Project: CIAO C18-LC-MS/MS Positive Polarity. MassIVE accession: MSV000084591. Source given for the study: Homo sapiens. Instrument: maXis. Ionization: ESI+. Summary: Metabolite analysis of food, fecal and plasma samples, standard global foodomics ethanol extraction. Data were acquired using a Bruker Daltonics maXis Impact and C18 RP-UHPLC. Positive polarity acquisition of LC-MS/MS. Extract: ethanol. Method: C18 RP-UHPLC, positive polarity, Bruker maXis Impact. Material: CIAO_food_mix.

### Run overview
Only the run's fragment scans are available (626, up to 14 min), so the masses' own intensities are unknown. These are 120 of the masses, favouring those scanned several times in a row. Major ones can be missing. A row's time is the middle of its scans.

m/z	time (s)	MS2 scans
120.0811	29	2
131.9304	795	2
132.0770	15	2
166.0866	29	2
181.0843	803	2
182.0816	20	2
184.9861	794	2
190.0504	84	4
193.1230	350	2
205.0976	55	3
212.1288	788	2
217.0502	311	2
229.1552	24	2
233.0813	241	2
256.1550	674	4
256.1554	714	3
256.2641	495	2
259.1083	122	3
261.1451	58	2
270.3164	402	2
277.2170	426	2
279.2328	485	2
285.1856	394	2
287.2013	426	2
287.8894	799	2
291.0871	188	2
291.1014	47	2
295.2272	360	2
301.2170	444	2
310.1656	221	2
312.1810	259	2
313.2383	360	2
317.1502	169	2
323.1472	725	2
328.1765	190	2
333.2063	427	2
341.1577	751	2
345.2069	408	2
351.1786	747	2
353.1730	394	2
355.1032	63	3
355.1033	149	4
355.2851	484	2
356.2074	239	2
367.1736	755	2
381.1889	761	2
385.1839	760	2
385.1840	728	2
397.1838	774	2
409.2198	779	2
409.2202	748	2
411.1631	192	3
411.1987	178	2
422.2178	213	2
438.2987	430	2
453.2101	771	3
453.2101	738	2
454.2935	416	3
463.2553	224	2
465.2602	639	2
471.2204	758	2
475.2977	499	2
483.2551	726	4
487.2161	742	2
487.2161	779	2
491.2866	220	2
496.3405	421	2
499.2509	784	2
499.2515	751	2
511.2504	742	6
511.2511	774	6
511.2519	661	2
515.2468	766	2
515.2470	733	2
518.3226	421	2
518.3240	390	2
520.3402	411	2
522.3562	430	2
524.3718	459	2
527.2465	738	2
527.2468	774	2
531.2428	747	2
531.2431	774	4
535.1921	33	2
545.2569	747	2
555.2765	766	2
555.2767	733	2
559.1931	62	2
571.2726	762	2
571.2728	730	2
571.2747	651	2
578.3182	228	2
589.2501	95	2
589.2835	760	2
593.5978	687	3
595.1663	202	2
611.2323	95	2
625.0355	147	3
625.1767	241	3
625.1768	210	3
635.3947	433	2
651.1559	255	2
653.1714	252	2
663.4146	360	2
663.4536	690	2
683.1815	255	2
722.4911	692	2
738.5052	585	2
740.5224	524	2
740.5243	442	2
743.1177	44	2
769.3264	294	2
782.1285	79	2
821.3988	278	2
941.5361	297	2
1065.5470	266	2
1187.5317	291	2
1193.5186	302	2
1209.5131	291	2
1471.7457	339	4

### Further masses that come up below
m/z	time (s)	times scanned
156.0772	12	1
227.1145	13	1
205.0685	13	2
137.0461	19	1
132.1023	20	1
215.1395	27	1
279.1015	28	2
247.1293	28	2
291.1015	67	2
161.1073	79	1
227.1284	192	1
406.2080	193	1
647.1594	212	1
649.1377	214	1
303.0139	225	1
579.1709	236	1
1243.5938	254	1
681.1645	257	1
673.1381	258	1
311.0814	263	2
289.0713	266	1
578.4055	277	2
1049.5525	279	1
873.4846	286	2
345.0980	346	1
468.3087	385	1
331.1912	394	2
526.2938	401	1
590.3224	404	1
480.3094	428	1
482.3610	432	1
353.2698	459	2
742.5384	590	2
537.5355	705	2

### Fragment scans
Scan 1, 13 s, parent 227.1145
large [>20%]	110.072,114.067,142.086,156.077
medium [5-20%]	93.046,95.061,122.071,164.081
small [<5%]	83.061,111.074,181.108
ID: C9H14N4O3, seen as [M+H]+. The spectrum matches Carnosine, NCCC(O)=NC(Cc1cnc[nH]1)C(=O)O (MSI level 2). (Organic acids and derivatives > Peptidomimetics).
Annotated peaks:
  181.108 C8H13N4O+
  156.077 C6H10N3O2+
  122.071 C6H8N3+
  110.072 C5H8N3+ histidine immonium
  95.061 C5H7N2+
  93.046 C5H5N2+
  83.061 C4H7N2+ (*Cc1cnc[nH]1)

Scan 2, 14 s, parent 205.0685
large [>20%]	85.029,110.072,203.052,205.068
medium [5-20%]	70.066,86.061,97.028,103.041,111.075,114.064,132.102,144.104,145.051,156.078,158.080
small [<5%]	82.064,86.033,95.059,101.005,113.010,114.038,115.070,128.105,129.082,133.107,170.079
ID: Likely Mannitol, OCC(O)C(O)C(O)C(O)CO or a close isomer (C6H14O6, [M+Na]+). Class: Organooxygen compounds. Another ion of the same compound would help confirm this.
Annotated peaks:
  205.068 precursor
  85.029 C4H5O2+

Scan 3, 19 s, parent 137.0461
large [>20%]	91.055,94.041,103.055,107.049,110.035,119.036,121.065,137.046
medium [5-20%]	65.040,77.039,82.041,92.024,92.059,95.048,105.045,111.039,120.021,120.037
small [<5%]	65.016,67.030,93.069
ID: Likely Hypoxanthine, Oc1ncnc2nc[nH]c12 (C5H4N4O, [M+H]+).
Annotated peaks:
  137.046 precursor
  119.036 C5H3N4+
  110.035 C4H4N3O+
  94.041 C4H4N3+
  92.024 C4H2N3+
  82.041 C3H4N3+
Ranked candidates for C5H4N4O [M+H]+:
  Hypoxanthine, Oc1ncnc2nc[nH]c12, p=0.82
  Allopurinol, Oc1ncnc2n[nH]cc12, p=0.05
  not listed, p=0.13

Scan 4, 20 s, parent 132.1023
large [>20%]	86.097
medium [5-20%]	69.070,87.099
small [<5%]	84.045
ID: Tentatively Leucine, CC(C)CC(N)C(=O)O or a related isomer (C6H13NO2, [M+H]+). Class: Carboxylic acids and derivatives.
Annotated peaks:
  86.097 C5H12N+
  69.070 C5H9+

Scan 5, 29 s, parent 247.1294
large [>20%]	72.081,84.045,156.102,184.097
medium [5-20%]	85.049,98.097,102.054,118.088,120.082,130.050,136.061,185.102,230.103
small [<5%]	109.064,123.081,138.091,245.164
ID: [M+H]+ of C10H18N2O5; best candidate, uncertain: gamma-glutamylvaline, CC(C)C(NC(=O)CCC(N)C(=O)O)C(=O)O. Class: Carboxylic acids and derivatives.
Annotated peaks:
  230.103 C10H16NO5+
  184.097 C9H14NO3+
  156.102 C8H14NO2+
  136.061 C4H10NO4+
  130.050 C5H8NO3+
  120.082 C8H10N+
  118.088 C5H12NO2+
  98.097 C6H12N+
  84.045 C4H6NO+
  72.081 C4H10N+
Ranked candidates for C10H18N2O5 [M+H]+:
  gamma-glutamylvaline, CC(C)C(NC(=O)CCC(N)C(=O)O)C(=O)O, p=0.55
  2-amino-5-[[(1S)-1-carboxybutyl]amino]-5-oxopentanoic acid, CCCC(NC(=O)CCC(N)C(=O)O)C(=O)O, p=0.04
  H-glu-val-oh, CC(C)C(NC(=O)C(N)CCC(=O)O)C(=O)O, p=0.03
  not listed, p=0.38

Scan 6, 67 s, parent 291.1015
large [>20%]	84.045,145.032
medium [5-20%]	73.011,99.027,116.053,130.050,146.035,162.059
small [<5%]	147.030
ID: [M+H]+ of C11H18N2O5S; best candidate, uncertain: CC=CSCC(NC(=O)CCC(N)C(=O)O)C(=O)O. Class: Carboxylic acids and derivatives.
Annotated peaks:
  162.059 C6H12NO2S+
  145.032 C6H9O2S+
  130.050 C5H8NO3+
  116.053 C5H10NS+
  99.027 C5H7S+
  84.045 C4H6NO+
  73.011 C3H5S+
Ranked candidates for C11H18N2O5S [M+H]+:
  CC=CSCC(NC(=O)CCC(N)C(=O)O)C(=O)O, p=0.64
  not listed, p=0.36

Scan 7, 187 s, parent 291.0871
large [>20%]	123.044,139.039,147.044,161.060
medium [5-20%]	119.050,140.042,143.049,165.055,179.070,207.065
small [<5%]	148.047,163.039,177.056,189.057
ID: [M+H]+ of epicatechin (C15H14O6); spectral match. c12cc(O)cc(O)c1CC(O)C(c1ccc(O)c(O)c1)O2 The spectrum does not separate it from 3`,4,4`,5,7-Pentahydroxyflavan (Oc1cc(O)c2c(c1)OC(c1ccc(O)c(O)c1)CC2O).
Annotated peaks:
  177.056 C10H9O3+
  165.055 C9H9O3+
  163.039 C9H7O3+
  161.060 C10H9O2+
  147.044 C9H7O2+
  143.049 C10H7O+
  139.039 C7H7O3+
  123.044 C7H7O2+
  119.050 C8H7O+

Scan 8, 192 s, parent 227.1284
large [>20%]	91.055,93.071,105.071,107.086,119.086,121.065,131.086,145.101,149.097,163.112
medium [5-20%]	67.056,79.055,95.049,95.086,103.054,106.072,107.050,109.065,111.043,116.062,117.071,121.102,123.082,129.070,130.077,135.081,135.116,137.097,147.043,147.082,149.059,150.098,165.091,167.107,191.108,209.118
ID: Level 2: 12-hydroxyjasmonic acid | C12H18O4 | [M+H]+ | O=C(O)CC1CCC(=O)C1CC=CCCO. (Lipids and lipid-like molecules / Fatty Acyls).
Annotated peaks:
  209.118 C12H17O3+
  191.108 C12H15O2+
  167.107 C10H15O2+ (*C1CCC(=O)C1CC=CCCO)
  163.112 C11H15O+
  149.097 C10H13O+
  145.101 C11H13+
  137.097 C9H13O+
  131.086 C10H11+
  129.070 C10H9+
  123.082 C8H11O+
  121.102 C9H13+
  121.065 C8H9O+
  119.086 C9H11+
  117.071 C9H9+
  109.065 C7H9O+
  107.086 C8H11+
  107.050 C7H7O+
  105.071 C8H9+
  103.054 C8H7+
  95.049 C6H7O+
  93.071 C7H9+
  91.055 C7H7+
  79.055 C6H7+

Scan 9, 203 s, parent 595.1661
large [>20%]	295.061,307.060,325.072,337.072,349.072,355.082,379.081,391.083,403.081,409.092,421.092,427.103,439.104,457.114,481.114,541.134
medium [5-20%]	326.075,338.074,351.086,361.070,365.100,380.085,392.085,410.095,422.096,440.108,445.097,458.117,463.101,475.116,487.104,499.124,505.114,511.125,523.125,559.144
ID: Putatively Vicenin 2 (C27H30O15, [M+H]+): O=c1cc(-c2ccc(O)cc2)oc2c(C3OC(CO)C(O)C(O)C3O)c(O)c(C3OC(CO)C(O)C(O)C3O)c(O)c12 Alternative with the same formula: 5,7-dihydroxy-3-(4-hydroxyphenyl)-6,8-bis[3,4,5-trihydroxy-6-(hydroxymethyl)oxan-2-yl]chromen-4-one (O=c1c(-c2ccc(O)cc2)coc2c(C3OC(CO)C(O)C(O)C3O)c(O)c(C3OC(CO)C(O)C(O)C3O)c(O)c12). Class: Phenylpropanoids and polyketides > Flavonoids.
Annotated peaks:
  541.134 C27H25O12+
  523.125 C27H23O11+
  511.125 C26H23O11+
  499.124 C25H23O11+
  481.114 C25H21O10+
  457.114 C23H21O10+
  427.103 C22H19O9+
  355.082 C19H15O7+
  337.072 C19H13O6+
  325.072 C18H13O6+
  307.060 C18H11O5+
  295.061 C17H11O5+

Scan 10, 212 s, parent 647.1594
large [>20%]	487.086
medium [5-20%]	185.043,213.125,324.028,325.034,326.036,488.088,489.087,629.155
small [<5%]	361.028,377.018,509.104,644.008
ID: Tentatively Cc1cc(-c2oc3cc(O)cc(O)c3c(=O)c2OC2OC(CO)C(O)C(O)C2O)ccc1OC1OC(CO)C(O)C(O)C1O or a related isomer (C28H32O16, [M+Na]+). Class: Flavonoids.
Annotated peaks:
  489.087 C17H22NaO15+
  487.086 C21H20NaO12+
  213.125 C13H18NaO+
  185.043 C6H10NaO5+

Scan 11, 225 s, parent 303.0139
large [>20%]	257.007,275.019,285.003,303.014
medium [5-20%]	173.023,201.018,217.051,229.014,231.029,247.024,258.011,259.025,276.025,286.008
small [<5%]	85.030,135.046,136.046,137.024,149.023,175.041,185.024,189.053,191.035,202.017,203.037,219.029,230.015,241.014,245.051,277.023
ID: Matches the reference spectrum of Ellagic acid. Formula C14H6O8, ion [M+H]+, structure O=c1oc2c(O)c(O)cc3c(=O)oc4c(O)c(O)cc1c4c23. Isomers are not excluded.
Annotated peaks:
  303.014 precursor
  275.019 C13H7O7+
  259.025 C13H7O6+
  247.024 C12H7O6+
  231.029 C12H7O5+
  219.029 C11H7O5+

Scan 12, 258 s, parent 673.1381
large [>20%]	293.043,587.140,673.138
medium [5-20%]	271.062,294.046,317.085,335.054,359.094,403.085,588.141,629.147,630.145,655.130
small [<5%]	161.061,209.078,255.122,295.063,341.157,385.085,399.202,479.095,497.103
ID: Tentatively Malonylapiin, O=C(O)CC(=O)OCC1OC(Oc2cc(O)c3c(=O)cc(-c4ccc(O)cc4)oc3c2)C(OC2OCC(O)(CO)C2O)C(O)C1O or a related isomer (C29H30O17, [M+Na]+). Class: Flavonoids.
Annotated peaks:
  673.138 precursor
  655.130 C29H28NaO16+
  587.140 C26H28NaO14+
  403.085 C14H20NaO12+
  359.094 C22H15O5+
  335.054 C17H12NaO6+
  317.085 C11H18NaO9+
  293.043 C15H10NaO5+
  271.062 C15H11O5+
  209.078 C9H14NaO4+
Ranked candidates for C29H30O17 [M+Na]+:
  Malonylapiin, O=C(O)CC(=O)OCC1OC(Oc2cc(O)c3c(=O)cc(-c4ccc(O)cc4)oc3c2)C(OC2OCC(O)(CO)C2O)C(O)C1O, p=0.11
  not listed, p=0.89

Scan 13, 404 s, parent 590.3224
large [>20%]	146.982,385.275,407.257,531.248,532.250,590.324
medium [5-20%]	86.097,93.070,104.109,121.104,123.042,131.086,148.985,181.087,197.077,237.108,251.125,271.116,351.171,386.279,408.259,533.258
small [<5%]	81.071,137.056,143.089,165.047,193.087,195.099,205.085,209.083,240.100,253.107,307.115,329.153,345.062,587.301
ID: Tentatively the lipid LPC 22:6 (C30H50NO7P, [M+Na]+).
Annotated peaks:
  590.324 precursor
  531.248 C27H41NaO7P+
  385.275 C25H37O3+
  351.171 C17H29NaO4P+
  329.153 C16H26O5P+
  205.085 C10H14NaO3+
  195.099 C9H16NaO3+
  193.087 C11H13O3+
  181.087 C10H13O3+
  146.982 C2H5NaO4P+
  131.086 C10H11+
  123.042 C5H8NaO2+
  93.070 C7H9+
  86.097 C5H12N+
  81.071 C6H9+

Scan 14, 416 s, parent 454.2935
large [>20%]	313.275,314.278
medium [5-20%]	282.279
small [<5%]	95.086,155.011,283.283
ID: Level 3: LPE 16:0 | C21H44NO7P | [M+H]+. The spectrum gives chain length, not branching or attachment site.
Annotated peaks:
  313.275 C19H37O3+
  282.279 C18H36NO+
  155.011 C3H8O5P+

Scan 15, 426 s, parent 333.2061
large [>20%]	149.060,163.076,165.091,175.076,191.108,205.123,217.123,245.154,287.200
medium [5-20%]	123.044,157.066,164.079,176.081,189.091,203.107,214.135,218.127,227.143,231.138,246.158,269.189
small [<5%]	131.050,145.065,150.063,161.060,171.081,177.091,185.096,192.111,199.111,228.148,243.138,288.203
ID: [M+H]+ of C20H28O4; best candidate, uncertain: Carnosic acid, CC(C)c1cc2c(c(O)c1O)C1(C(=O)O)CCCC(C)(C)C1CC2. Class: Prenol lipids.
Annotated peaks:
  245.154 C16H21O2+
  243.138 C16H19O2+
  227.143 C16H19O+
  217.123 C14H17O2+
  205.123 C13H17O2+
  203.107 C13H15O2+
  191.108 C12H15O2+
  189.091 C12H13O2+
  177.091 C11H13O2+
  175.076 C11H11O2+
  171.081 C12H11O+
  165.091 C10H13O2+
  163.076 C10H11O2+
  161.060 C10H9O2+
  157.066 C11H9O+
  149.060 C9H9O2+
  131.050 C9H7O+
  123.044 C7H7O2+
Ranked candidates for C20H28O4 [M+H]+:
  Carnosic acid, CC(C)c1cc2c(c(O)c1O)C1(C(=O)O)CCCC(C)(C)C1CC2, p=0.52
  CC(C)c1cc(O)c2c(c1O)CCC1C(C)(C)CCCC21C(=O)O, p=0.09
  CC(C)c1cc2c(c(O)c1O)C1(OC=O)CCCC(C)(C)C1CC2, p=0.09
  not listed, p=0.30

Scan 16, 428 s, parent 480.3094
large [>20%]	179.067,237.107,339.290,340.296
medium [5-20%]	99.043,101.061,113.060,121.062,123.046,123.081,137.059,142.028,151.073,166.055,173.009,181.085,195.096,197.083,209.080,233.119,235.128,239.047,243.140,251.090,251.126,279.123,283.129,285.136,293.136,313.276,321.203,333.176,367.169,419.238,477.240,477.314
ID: Level 3: LPE 18:1 | C23H46NO7P | [M+H]+.
Annotated peaks:
  339.290 C21H39O3+
  313.276 C19H37O3+
  243.140 C16H19O2+
  239.047 C11H12O4P+
  233.119 C14H17O3+
  137.059 C8H9O2+
  123.081 C8H11O+
  113.060 C6H9O2+

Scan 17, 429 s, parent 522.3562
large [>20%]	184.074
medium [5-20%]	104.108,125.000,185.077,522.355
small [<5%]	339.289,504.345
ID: lysophosphatidylcholine; LPC 18:1; C26H52NO7P; [M+H]+. The chain is known only by its carbons and double bonds.
Annotated peaks:
  522.355 precursor
  504.345 C26H51NO6P+
  184.074 C5H15NO4P+
  125.000 C2H6O4P+
  104.108 C5H14NO+

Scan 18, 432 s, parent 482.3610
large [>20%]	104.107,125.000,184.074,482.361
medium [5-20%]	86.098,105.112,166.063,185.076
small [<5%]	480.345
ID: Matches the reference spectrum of LPC O-16:0: C24H52NO6P, ion [M+H]+. The spectrum gives chain length, not branching or attachment site.
Annotated peaks:
  482.361 precursor
  184.074 C5H15NO4P+
  166.063 C5H13NO3P+
  125.000 C2H6O4P+
  104.107 C5H14NO+
  86.098 C5H12N+

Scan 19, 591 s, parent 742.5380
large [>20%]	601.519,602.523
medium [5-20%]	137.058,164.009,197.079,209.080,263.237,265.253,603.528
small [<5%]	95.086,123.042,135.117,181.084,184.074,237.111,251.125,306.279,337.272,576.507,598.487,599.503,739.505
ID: Lipid: PE 36:3 (C41H76NO8P, [M+H]+).
Annotated peaks:
  601.519 C39H69O4+
  598.487 C38H64NO4+
  306.279 C20H36NO+
  265.253 C18H33O+
  263.237 C18H31O+
  135.117 C10H15+

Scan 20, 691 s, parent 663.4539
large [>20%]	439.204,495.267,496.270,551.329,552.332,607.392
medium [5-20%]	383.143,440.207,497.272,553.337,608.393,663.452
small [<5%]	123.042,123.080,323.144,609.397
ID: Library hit: Tris(2,4-di-tert-butylphenyl)phosphate; C42H63O4P; [M+H]+; CC(C)(C)c1ccc(OP(=O)(Oc2ccc(C(C)(C)C)cc2C(C)(C)C)Oc2ccc(C(C)(C)C)cc2C(C)(C)C)c(C(C)(C)C)c1. (Organic phosphoric acids and derivatives).
Annotated peaks:
  663.452 precursor
  607.392 C38H56O4P+
  551.329 C34H48O4P+
  495.267 C30H40O4P+
  439.204 C26H32O4P+
  383.143 C22H24O4P+

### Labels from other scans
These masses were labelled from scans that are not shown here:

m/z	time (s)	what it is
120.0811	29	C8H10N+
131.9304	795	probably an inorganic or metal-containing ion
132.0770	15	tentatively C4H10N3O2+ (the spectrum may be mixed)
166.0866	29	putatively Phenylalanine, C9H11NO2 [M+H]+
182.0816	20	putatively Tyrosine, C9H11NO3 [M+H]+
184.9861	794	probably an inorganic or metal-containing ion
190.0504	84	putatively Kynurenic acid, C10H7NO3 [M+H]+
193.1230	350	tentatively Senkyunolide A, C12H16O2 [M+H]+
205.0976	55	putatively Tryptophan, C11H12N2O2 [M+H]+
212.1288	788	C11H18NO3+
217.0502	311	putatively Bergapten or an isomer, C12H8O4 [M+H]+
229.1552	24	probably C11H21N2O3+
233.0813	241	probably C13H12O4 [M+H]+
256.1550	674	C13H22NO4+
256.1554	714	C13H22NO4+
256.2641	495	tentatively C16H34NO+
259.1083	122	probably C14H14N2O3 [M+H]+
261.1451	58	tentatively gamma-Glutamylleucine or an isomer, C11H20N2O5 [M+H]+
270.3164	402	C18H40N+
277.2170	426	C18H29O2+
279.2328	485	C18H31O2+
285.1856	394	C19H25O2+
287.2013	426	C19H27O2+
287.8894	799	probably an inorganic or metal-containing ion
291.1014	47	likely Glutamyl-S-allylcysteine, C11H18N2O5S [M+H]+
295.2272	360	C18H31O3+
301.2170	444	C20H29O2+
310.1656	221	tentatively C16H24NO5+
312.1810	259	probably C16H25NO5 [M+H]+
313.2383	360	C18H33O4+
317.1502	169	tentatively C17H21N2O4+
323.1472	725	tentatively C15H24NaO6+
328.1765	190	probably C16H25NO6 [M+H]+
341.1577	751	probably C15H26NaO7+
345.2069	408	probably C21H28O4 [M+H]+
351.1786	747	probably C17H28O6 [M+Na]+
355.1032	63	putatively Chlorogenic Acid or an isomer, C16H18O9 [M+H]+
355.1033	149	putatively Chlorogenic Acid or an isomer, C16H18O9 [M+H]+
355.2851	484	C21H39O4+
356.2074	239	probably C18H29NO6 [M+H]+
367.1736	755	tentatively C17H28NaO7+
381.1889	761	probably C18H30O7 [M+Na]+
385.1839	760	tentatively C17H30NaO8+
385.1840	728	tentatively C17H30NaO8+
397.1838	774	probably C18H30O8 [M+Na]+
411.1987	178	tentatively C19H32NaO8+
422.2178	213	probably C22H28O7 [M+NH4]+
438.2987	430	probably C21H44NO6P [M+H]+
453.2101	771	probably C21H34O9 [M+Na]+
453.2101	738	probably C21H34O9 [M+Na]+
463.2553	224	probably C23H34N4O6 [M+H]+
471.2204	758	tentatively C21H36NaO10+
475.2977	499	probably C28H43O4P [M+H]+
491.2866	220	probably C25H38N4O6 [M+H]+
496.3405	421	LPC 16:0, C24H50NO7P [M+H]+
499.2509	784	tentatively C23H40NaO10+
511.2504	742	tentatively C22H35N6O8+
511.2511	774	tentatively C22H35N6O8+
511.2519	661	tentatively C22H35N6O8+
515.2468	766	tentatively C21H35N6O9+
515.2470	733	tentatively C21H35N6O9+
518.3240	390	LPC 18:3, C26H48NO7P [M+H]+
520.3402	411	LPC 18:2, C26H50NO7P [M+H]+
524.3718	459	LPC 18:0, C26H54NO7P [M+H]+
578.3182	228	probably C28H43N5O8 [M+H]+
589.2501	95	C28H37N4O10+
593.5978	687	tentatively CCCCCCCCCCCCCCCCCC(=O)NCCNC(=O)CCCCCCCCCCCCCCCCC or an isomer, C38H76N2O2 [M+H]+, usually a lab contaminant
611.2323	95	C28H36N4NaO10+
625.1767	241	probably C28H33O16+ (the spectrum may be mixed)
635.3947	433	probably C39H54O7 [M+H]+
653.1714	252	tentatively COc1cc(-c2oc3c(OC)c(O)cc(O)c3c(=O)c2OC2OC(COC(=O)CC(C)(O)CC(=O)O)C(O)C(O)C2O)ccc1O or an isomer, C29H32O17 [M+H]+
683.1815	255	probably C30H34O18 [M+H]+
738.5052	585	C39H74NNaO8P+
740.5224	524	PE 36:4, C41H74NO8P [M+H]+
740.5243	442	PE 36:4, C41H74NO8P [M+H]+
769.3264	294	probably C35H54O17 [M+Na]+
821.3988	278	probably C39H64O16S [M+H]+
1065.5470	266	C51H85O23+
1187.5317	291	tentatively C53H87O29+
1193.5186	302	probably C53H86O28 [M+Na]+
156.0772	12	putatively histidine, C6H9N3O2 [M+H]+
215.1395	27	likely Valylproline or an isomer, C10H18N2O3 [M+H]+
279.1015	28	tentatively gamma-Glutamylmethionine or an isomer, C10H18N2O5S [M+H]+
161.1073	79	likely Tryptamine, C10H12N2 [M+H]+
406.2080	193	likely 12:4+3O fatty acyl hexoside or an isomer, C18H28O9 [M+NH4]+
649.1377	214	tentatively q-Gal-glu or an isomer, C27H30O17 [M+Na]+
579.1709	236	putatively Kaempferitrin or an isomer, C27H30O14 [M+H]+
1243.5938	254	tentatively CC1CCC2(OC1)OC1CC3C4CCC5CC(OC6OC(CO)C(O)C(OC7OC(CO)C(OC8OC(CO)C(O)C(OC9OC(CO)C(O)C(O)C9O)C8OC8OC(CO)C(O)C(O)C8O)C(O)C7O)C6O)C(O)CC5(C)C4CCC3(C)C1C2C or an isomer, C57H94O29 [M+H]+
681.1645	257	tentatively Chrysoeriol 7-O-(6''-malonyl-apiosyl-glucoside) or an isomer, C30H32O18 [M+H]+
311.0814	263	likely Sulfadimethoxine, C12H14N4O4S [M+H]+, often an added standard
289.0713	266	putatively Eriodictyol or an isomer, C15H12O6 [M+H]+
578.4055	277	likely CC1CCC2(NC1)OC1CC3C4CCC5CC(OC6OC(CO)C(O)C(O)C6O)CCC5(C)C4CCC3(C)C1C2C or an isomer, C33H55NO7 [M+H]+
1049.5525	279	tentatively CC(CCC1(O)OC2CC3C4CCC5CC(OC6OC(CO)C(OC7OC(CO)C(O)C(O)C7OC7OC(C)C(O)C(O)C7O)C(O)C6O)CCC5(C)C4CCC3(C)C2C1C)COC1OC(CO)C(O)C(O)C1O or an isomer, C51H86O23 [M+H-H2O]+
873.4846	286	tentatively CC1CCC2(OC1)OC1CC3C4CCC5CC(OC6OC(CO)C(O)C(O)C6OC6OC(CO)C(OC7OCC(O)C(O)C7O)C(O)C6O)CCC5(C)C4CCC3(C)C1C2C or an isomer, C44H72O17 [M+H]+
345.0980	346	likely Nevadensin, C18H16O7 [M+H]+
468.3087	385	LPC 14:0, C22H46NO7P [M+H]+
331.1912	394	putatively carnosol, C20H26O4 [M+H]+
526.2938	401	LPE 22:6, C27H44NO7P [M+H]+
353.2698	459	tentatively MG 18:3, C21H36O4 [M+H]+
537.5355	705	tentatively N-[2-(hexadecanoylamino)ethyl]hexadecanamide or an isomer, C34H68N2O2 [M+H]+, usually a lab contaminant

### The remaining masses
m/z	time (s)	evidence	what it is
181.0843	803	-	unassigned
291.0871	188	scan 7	putatively epicatechin or an isomer, C15H14O6 [M+H]+
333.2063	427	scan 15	tentatively Carnosic acid, C20H28O4 [M+H]+
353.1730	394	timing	probably [M+Na]+ of the molecule that gives 331.1912 (putatively carnosol)
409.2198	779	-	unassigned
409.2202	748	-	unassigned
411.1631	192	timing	probably [M+Na]+ of the molecule that gives 406.2080 (likely 12:4+3O fatty acyl hexoside or an isomer)
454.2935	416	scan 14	LPE 16:0, C21H44NO7P [M+H]+
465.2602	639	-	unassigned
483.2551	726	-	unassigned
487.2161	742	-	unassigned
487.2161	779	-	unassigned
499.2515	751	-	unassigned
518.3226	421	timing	probably [M+Na]+ of the molecule that gives 496.3405 (LPC 16:0)
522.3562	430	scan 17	LPC 18:1, C26H52NO7P [M+H]+
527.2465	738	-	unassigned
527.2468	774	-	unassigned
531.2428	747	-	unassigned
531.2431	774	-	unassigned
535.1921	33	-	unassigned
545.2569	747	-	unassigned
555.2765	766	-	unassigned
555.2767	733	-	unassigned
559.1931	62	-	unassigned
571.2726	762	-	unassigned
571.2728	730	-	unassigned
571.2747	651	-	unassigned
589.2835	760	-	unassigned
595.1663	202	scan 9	putatively Vicenin 2 or an isomer, C27H30O15 [M+H]+
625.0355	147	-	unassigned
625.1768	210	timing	probably [M+H]+ of the molecule that gives 647.1594 (C28H32O16)
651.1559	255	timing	probably [M+H]+ of the molecule that gives 673.1381 (tentatively Malonylapiin or an isomer)
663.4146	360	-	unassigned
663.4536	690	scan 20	putatively Tris(2,4-di-tert-butylphenyl)phosphate, C42H63O4P [M+H]+, usually a lab contaminant
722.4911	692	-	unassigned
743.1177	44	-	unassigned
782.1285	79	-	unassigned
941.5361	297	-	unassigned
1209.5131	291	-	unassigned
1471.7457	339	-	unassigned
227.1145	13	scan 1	putatively Carnosine, C9H14N4O3 [M+H]+
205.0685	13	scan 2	likely Mannitol or an isomer, C6H14O6 [M+Na]+
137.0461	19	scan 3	likely Hypoxanthine, C5H4N4O [M+H]+
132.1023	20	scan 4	tentatively Leucine or an isomer, C6H13NO2 [M+H]+
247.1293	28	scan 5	tentatively gamma-glutamylvaline, C10H18N2O5 [M+H]+
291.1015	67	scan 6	tentatively CC=CSCC(NC(=O)CCC(N)C(=O)O)C(=O)O, C11H18N2O5S [M+H]+
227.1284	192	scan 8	putatively 12-hydroxyjasmonic acid, C12H18O4 [M+H]+
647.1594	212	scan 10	tentatively Cc1cc(-c2oc3cc(O)cc(O)c3c(=O)c2OC2OC(CO)C(O)C(O)C2O)ccc1OC1OC(CO)C(O)C(O)C1O or an isomer, C28H32O16 [M+Na]+
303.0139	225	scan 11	putatively Ellagic acid, C14H6O8 [M+H]+
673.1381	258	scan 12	tentatively Malonylapiin or an isomer, C29H30O17 [M+Na]+
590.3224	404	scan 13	tentatively LPC 22:6, C30H50NO7P [M+Na]+
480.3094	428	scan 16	LPE 18:1, C23H46NO7P [M+H]+
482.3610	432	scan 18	putatively LPC O-16:0, C24H52NO6P [M+H]+
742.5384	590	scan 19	PE 36:3, C41H76NO8P [M+H]+

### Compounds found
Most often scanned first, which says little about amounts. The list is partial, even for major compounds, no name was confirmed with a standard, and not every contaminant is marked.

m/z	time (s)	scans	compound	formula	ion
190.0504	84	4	putatively Kynurenic acid	C10H7NO3	[M+H]+
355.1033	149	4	putatively Chlorogenic Acid or an isomer	C16H18O9	[M+H]+
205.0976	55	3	putatively Tryptophan	C11H12N2O2	[M+H]+
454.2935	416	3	LPE 16:0	C21H44NO7P	[M+H]+
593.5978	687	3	tentatively CCCCCCCCCCCCCCCCCC(=O)NCCNC(=O)CCCCCCCCCCCCCCCCC or an isomer, usually a lab contaminant	C38H76N2O2	[M+H]+
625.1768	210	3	tentatively Cc1cc(-c2oc3cc(O)cc(O)c3c(=O)c2OC2OC(CO)C(O)C(O)C2O)ccc1OC1OC(CO)C(O)C(O)C1O or an isomer	C28H32O16	probably [M+H]+
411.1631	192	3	likely 12:4+3O fatty acyl hexoside or an isomer	C18H28O9	probably [M+Na]+
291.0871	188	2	putatively epicatechin or an isomer	C15H14O6	[M+H]+
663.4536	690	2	putatively Tris(2,4-di-tert-butylphenyl)phosphate, usually a lab contaminant	C42H63O4P	[M+H]+
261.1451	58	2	tentatively gamma-Glutamylleucine or an isomer	C11H20N2O5	[M+H]+
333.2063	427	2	tentatively Carnosic acid	C20H28O4	[M+H]+
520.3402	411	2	LPC 18:2	C26H50NO7P	[M+H]+
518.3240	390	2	LPC 18:3	C26H48NO7P	[M+H]+
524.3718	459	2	LPC 18:0	C26H54NO7P	[M+H]+
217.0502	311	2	putatively Bergapten or an isomer	C12H8O4	[M+H]+
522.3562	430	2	LPC 18:1	C26H52NO7P	[M+H]+
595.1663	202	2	putatively Vicenin 2 or an isomer	C27H30O15	[M+H]+
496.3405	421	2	LPC 16:0	C24H50NO7P	[M+H]+
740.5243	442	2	PE 36:4	C41H74NO8P	[M+H]+
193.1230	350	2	tentatively Senkyunolide A	C12H16O2	[M+H]+
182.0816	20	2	putatively Tyrosine	C9H11NO3	[M+H]+
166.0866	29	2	putatively Phenylalanine	C9H11NO2	[M+H]+
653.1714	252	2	tentatively COc1cc(-c2oc3c(OC)c(O)cc(O)c3c(=O)c2OC2OC(COC(=O)CC(C)(O)CC(=O)O)C(O)C(O)C2O)ccc1O or an isomer	C29H32O17	[M+H]+
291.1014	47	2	likely Glutamyl-S-allylcysteine	C11H18N2O5S	[M+H]+
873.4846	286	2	tentatively CC1CCC2(OC1)OC1CC3C4CCC5CC(OC6OC(CO)C(O)C(O)C6OC6OC(CO)C(OC7OCC(O)C(O)C7O)C(O)C6O)CCC5(C)C4CCC3(C)C1C2C or an isomer	C44H72O17	[M+H]+
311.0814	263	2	likely Sulfadimethoxine, often an added standard	C12H14N4O4S	[M+H]+
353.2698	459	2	tentatively MG 18:3	C21H36O4	[M+H]+
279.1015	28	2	tentatively gamma-Glutamylmethionine or an isomer	C10H18N2O5S	[M+H]+
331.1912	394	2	putatively carnosol	C20H26O4	[M+H]+
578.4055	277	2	likely CC1CCC2(NC1)OC1CC3C4CCC5CC(OC6OC(CO)C(O)C(O)C6O)CCC5(C)C4CCC3(C)C1C2C or an isomer	C33H55NO7	[M+H]+
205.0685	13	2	likely Mannitol or an isomer	C6H14O6	[M+Na]+
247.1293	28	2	tentatively gamma-glutamylvaline	C10H18N2O5	[M+H]+
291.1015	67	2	tentatively CC=CSCC(NC(=O)CCC(N)C(=O)O)C(=O)O	C11H18N2O5S	[M+H]+
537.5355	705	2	tentatively N-[2-(hexadecanoylamino)ethyl]hexadecanamide or an isomer, usually a lab contaminant	C34H68N2O2	[M+H]+
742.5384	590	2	PE 36:3	C41H76NO8P	[M+H]+
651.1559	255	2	tentatively Malonylapiin or an isomer	C29H30O17	probably [M+H]+
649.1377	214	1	tentatively q-Gal-glu or an isomer	C27H30O17	[M+Na]+
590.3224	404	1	tentatively LPC 22:6	C30H50NO7P	[M+Na]+
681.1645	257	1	tentatively Chrysoeriol 7-O-(6''-malonyl-apiosyl-glucoside) or an isomer	C30H32O18	[M+H]+
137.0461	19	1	likely Hypoxanthine	C5H4N4O	[M+H]+
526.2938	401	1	LPE 22:6	C27H44NO7P	[M+H]+
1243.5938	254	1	tentatively CC1CCC2(OC1)OC1CC3C4CCC5CC(OC6OC(CO)C(O)C(OC7OC(CO)C(OC8OC(CO)C(O)C(OC9OC(CO)C(O)C(O)C9O)C8OC8OC(CO)C(O)C(O)C8O)C(O)C7O)C6O)C(O)CC5(C)C4CCC3(C)C1C2C or an isomer	C57H94O29	[M+H]+
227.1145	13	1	putatively Carnosine	C9H14N4O3	[M+H]+
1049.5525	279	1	tentatively CC(CCC1(O)OC2CC3C4CCC5CC(OC6OC(CO)C(OC7OC(CO)C(O)C(O)C7OC7OC(C)C(O)C(O)C7O)C(O)C6O)CCC5(C)C4CCC3(C)C2C1C)COC1OC(CO)C(O)C(O)C1O or an isomer	C51H86O23	[M+H-H2O]+
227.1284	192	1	putatively 12-hydroxyjasmonic acid	C12H18O4	[M+H]+
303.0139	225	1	putatively Ellagic acid	C14H6O8	[M+H]+
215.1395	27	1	likely Valylproline or an isomer	C10H18N2O3	[M+H]+
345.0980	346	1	likely Nevadensin	C18H16O7	[M+H]+
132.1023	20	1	tentatively Leucine or an isomer	C6H13NO2	[M+H]+
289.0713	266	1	putatively Eriodictyol or an isomer	C15H12O6	[M+H]+
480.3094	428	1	LPE 18:1	C23H46NO7P	[M+H]+
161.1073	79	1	likely Tryptamine	C10H12N2	[M+H]+
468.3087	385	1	LPC 14:0	C22H46NO7P	[M+H]+
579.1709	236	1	putatively Kaempferitrin or an isomer	C27H30O14	[M+H]+
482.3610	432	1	putatively LPC O-16:0	C24H52NO6P	[M+H]+
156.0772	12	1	putatively histidine	C6H9N3O2	[M+H]+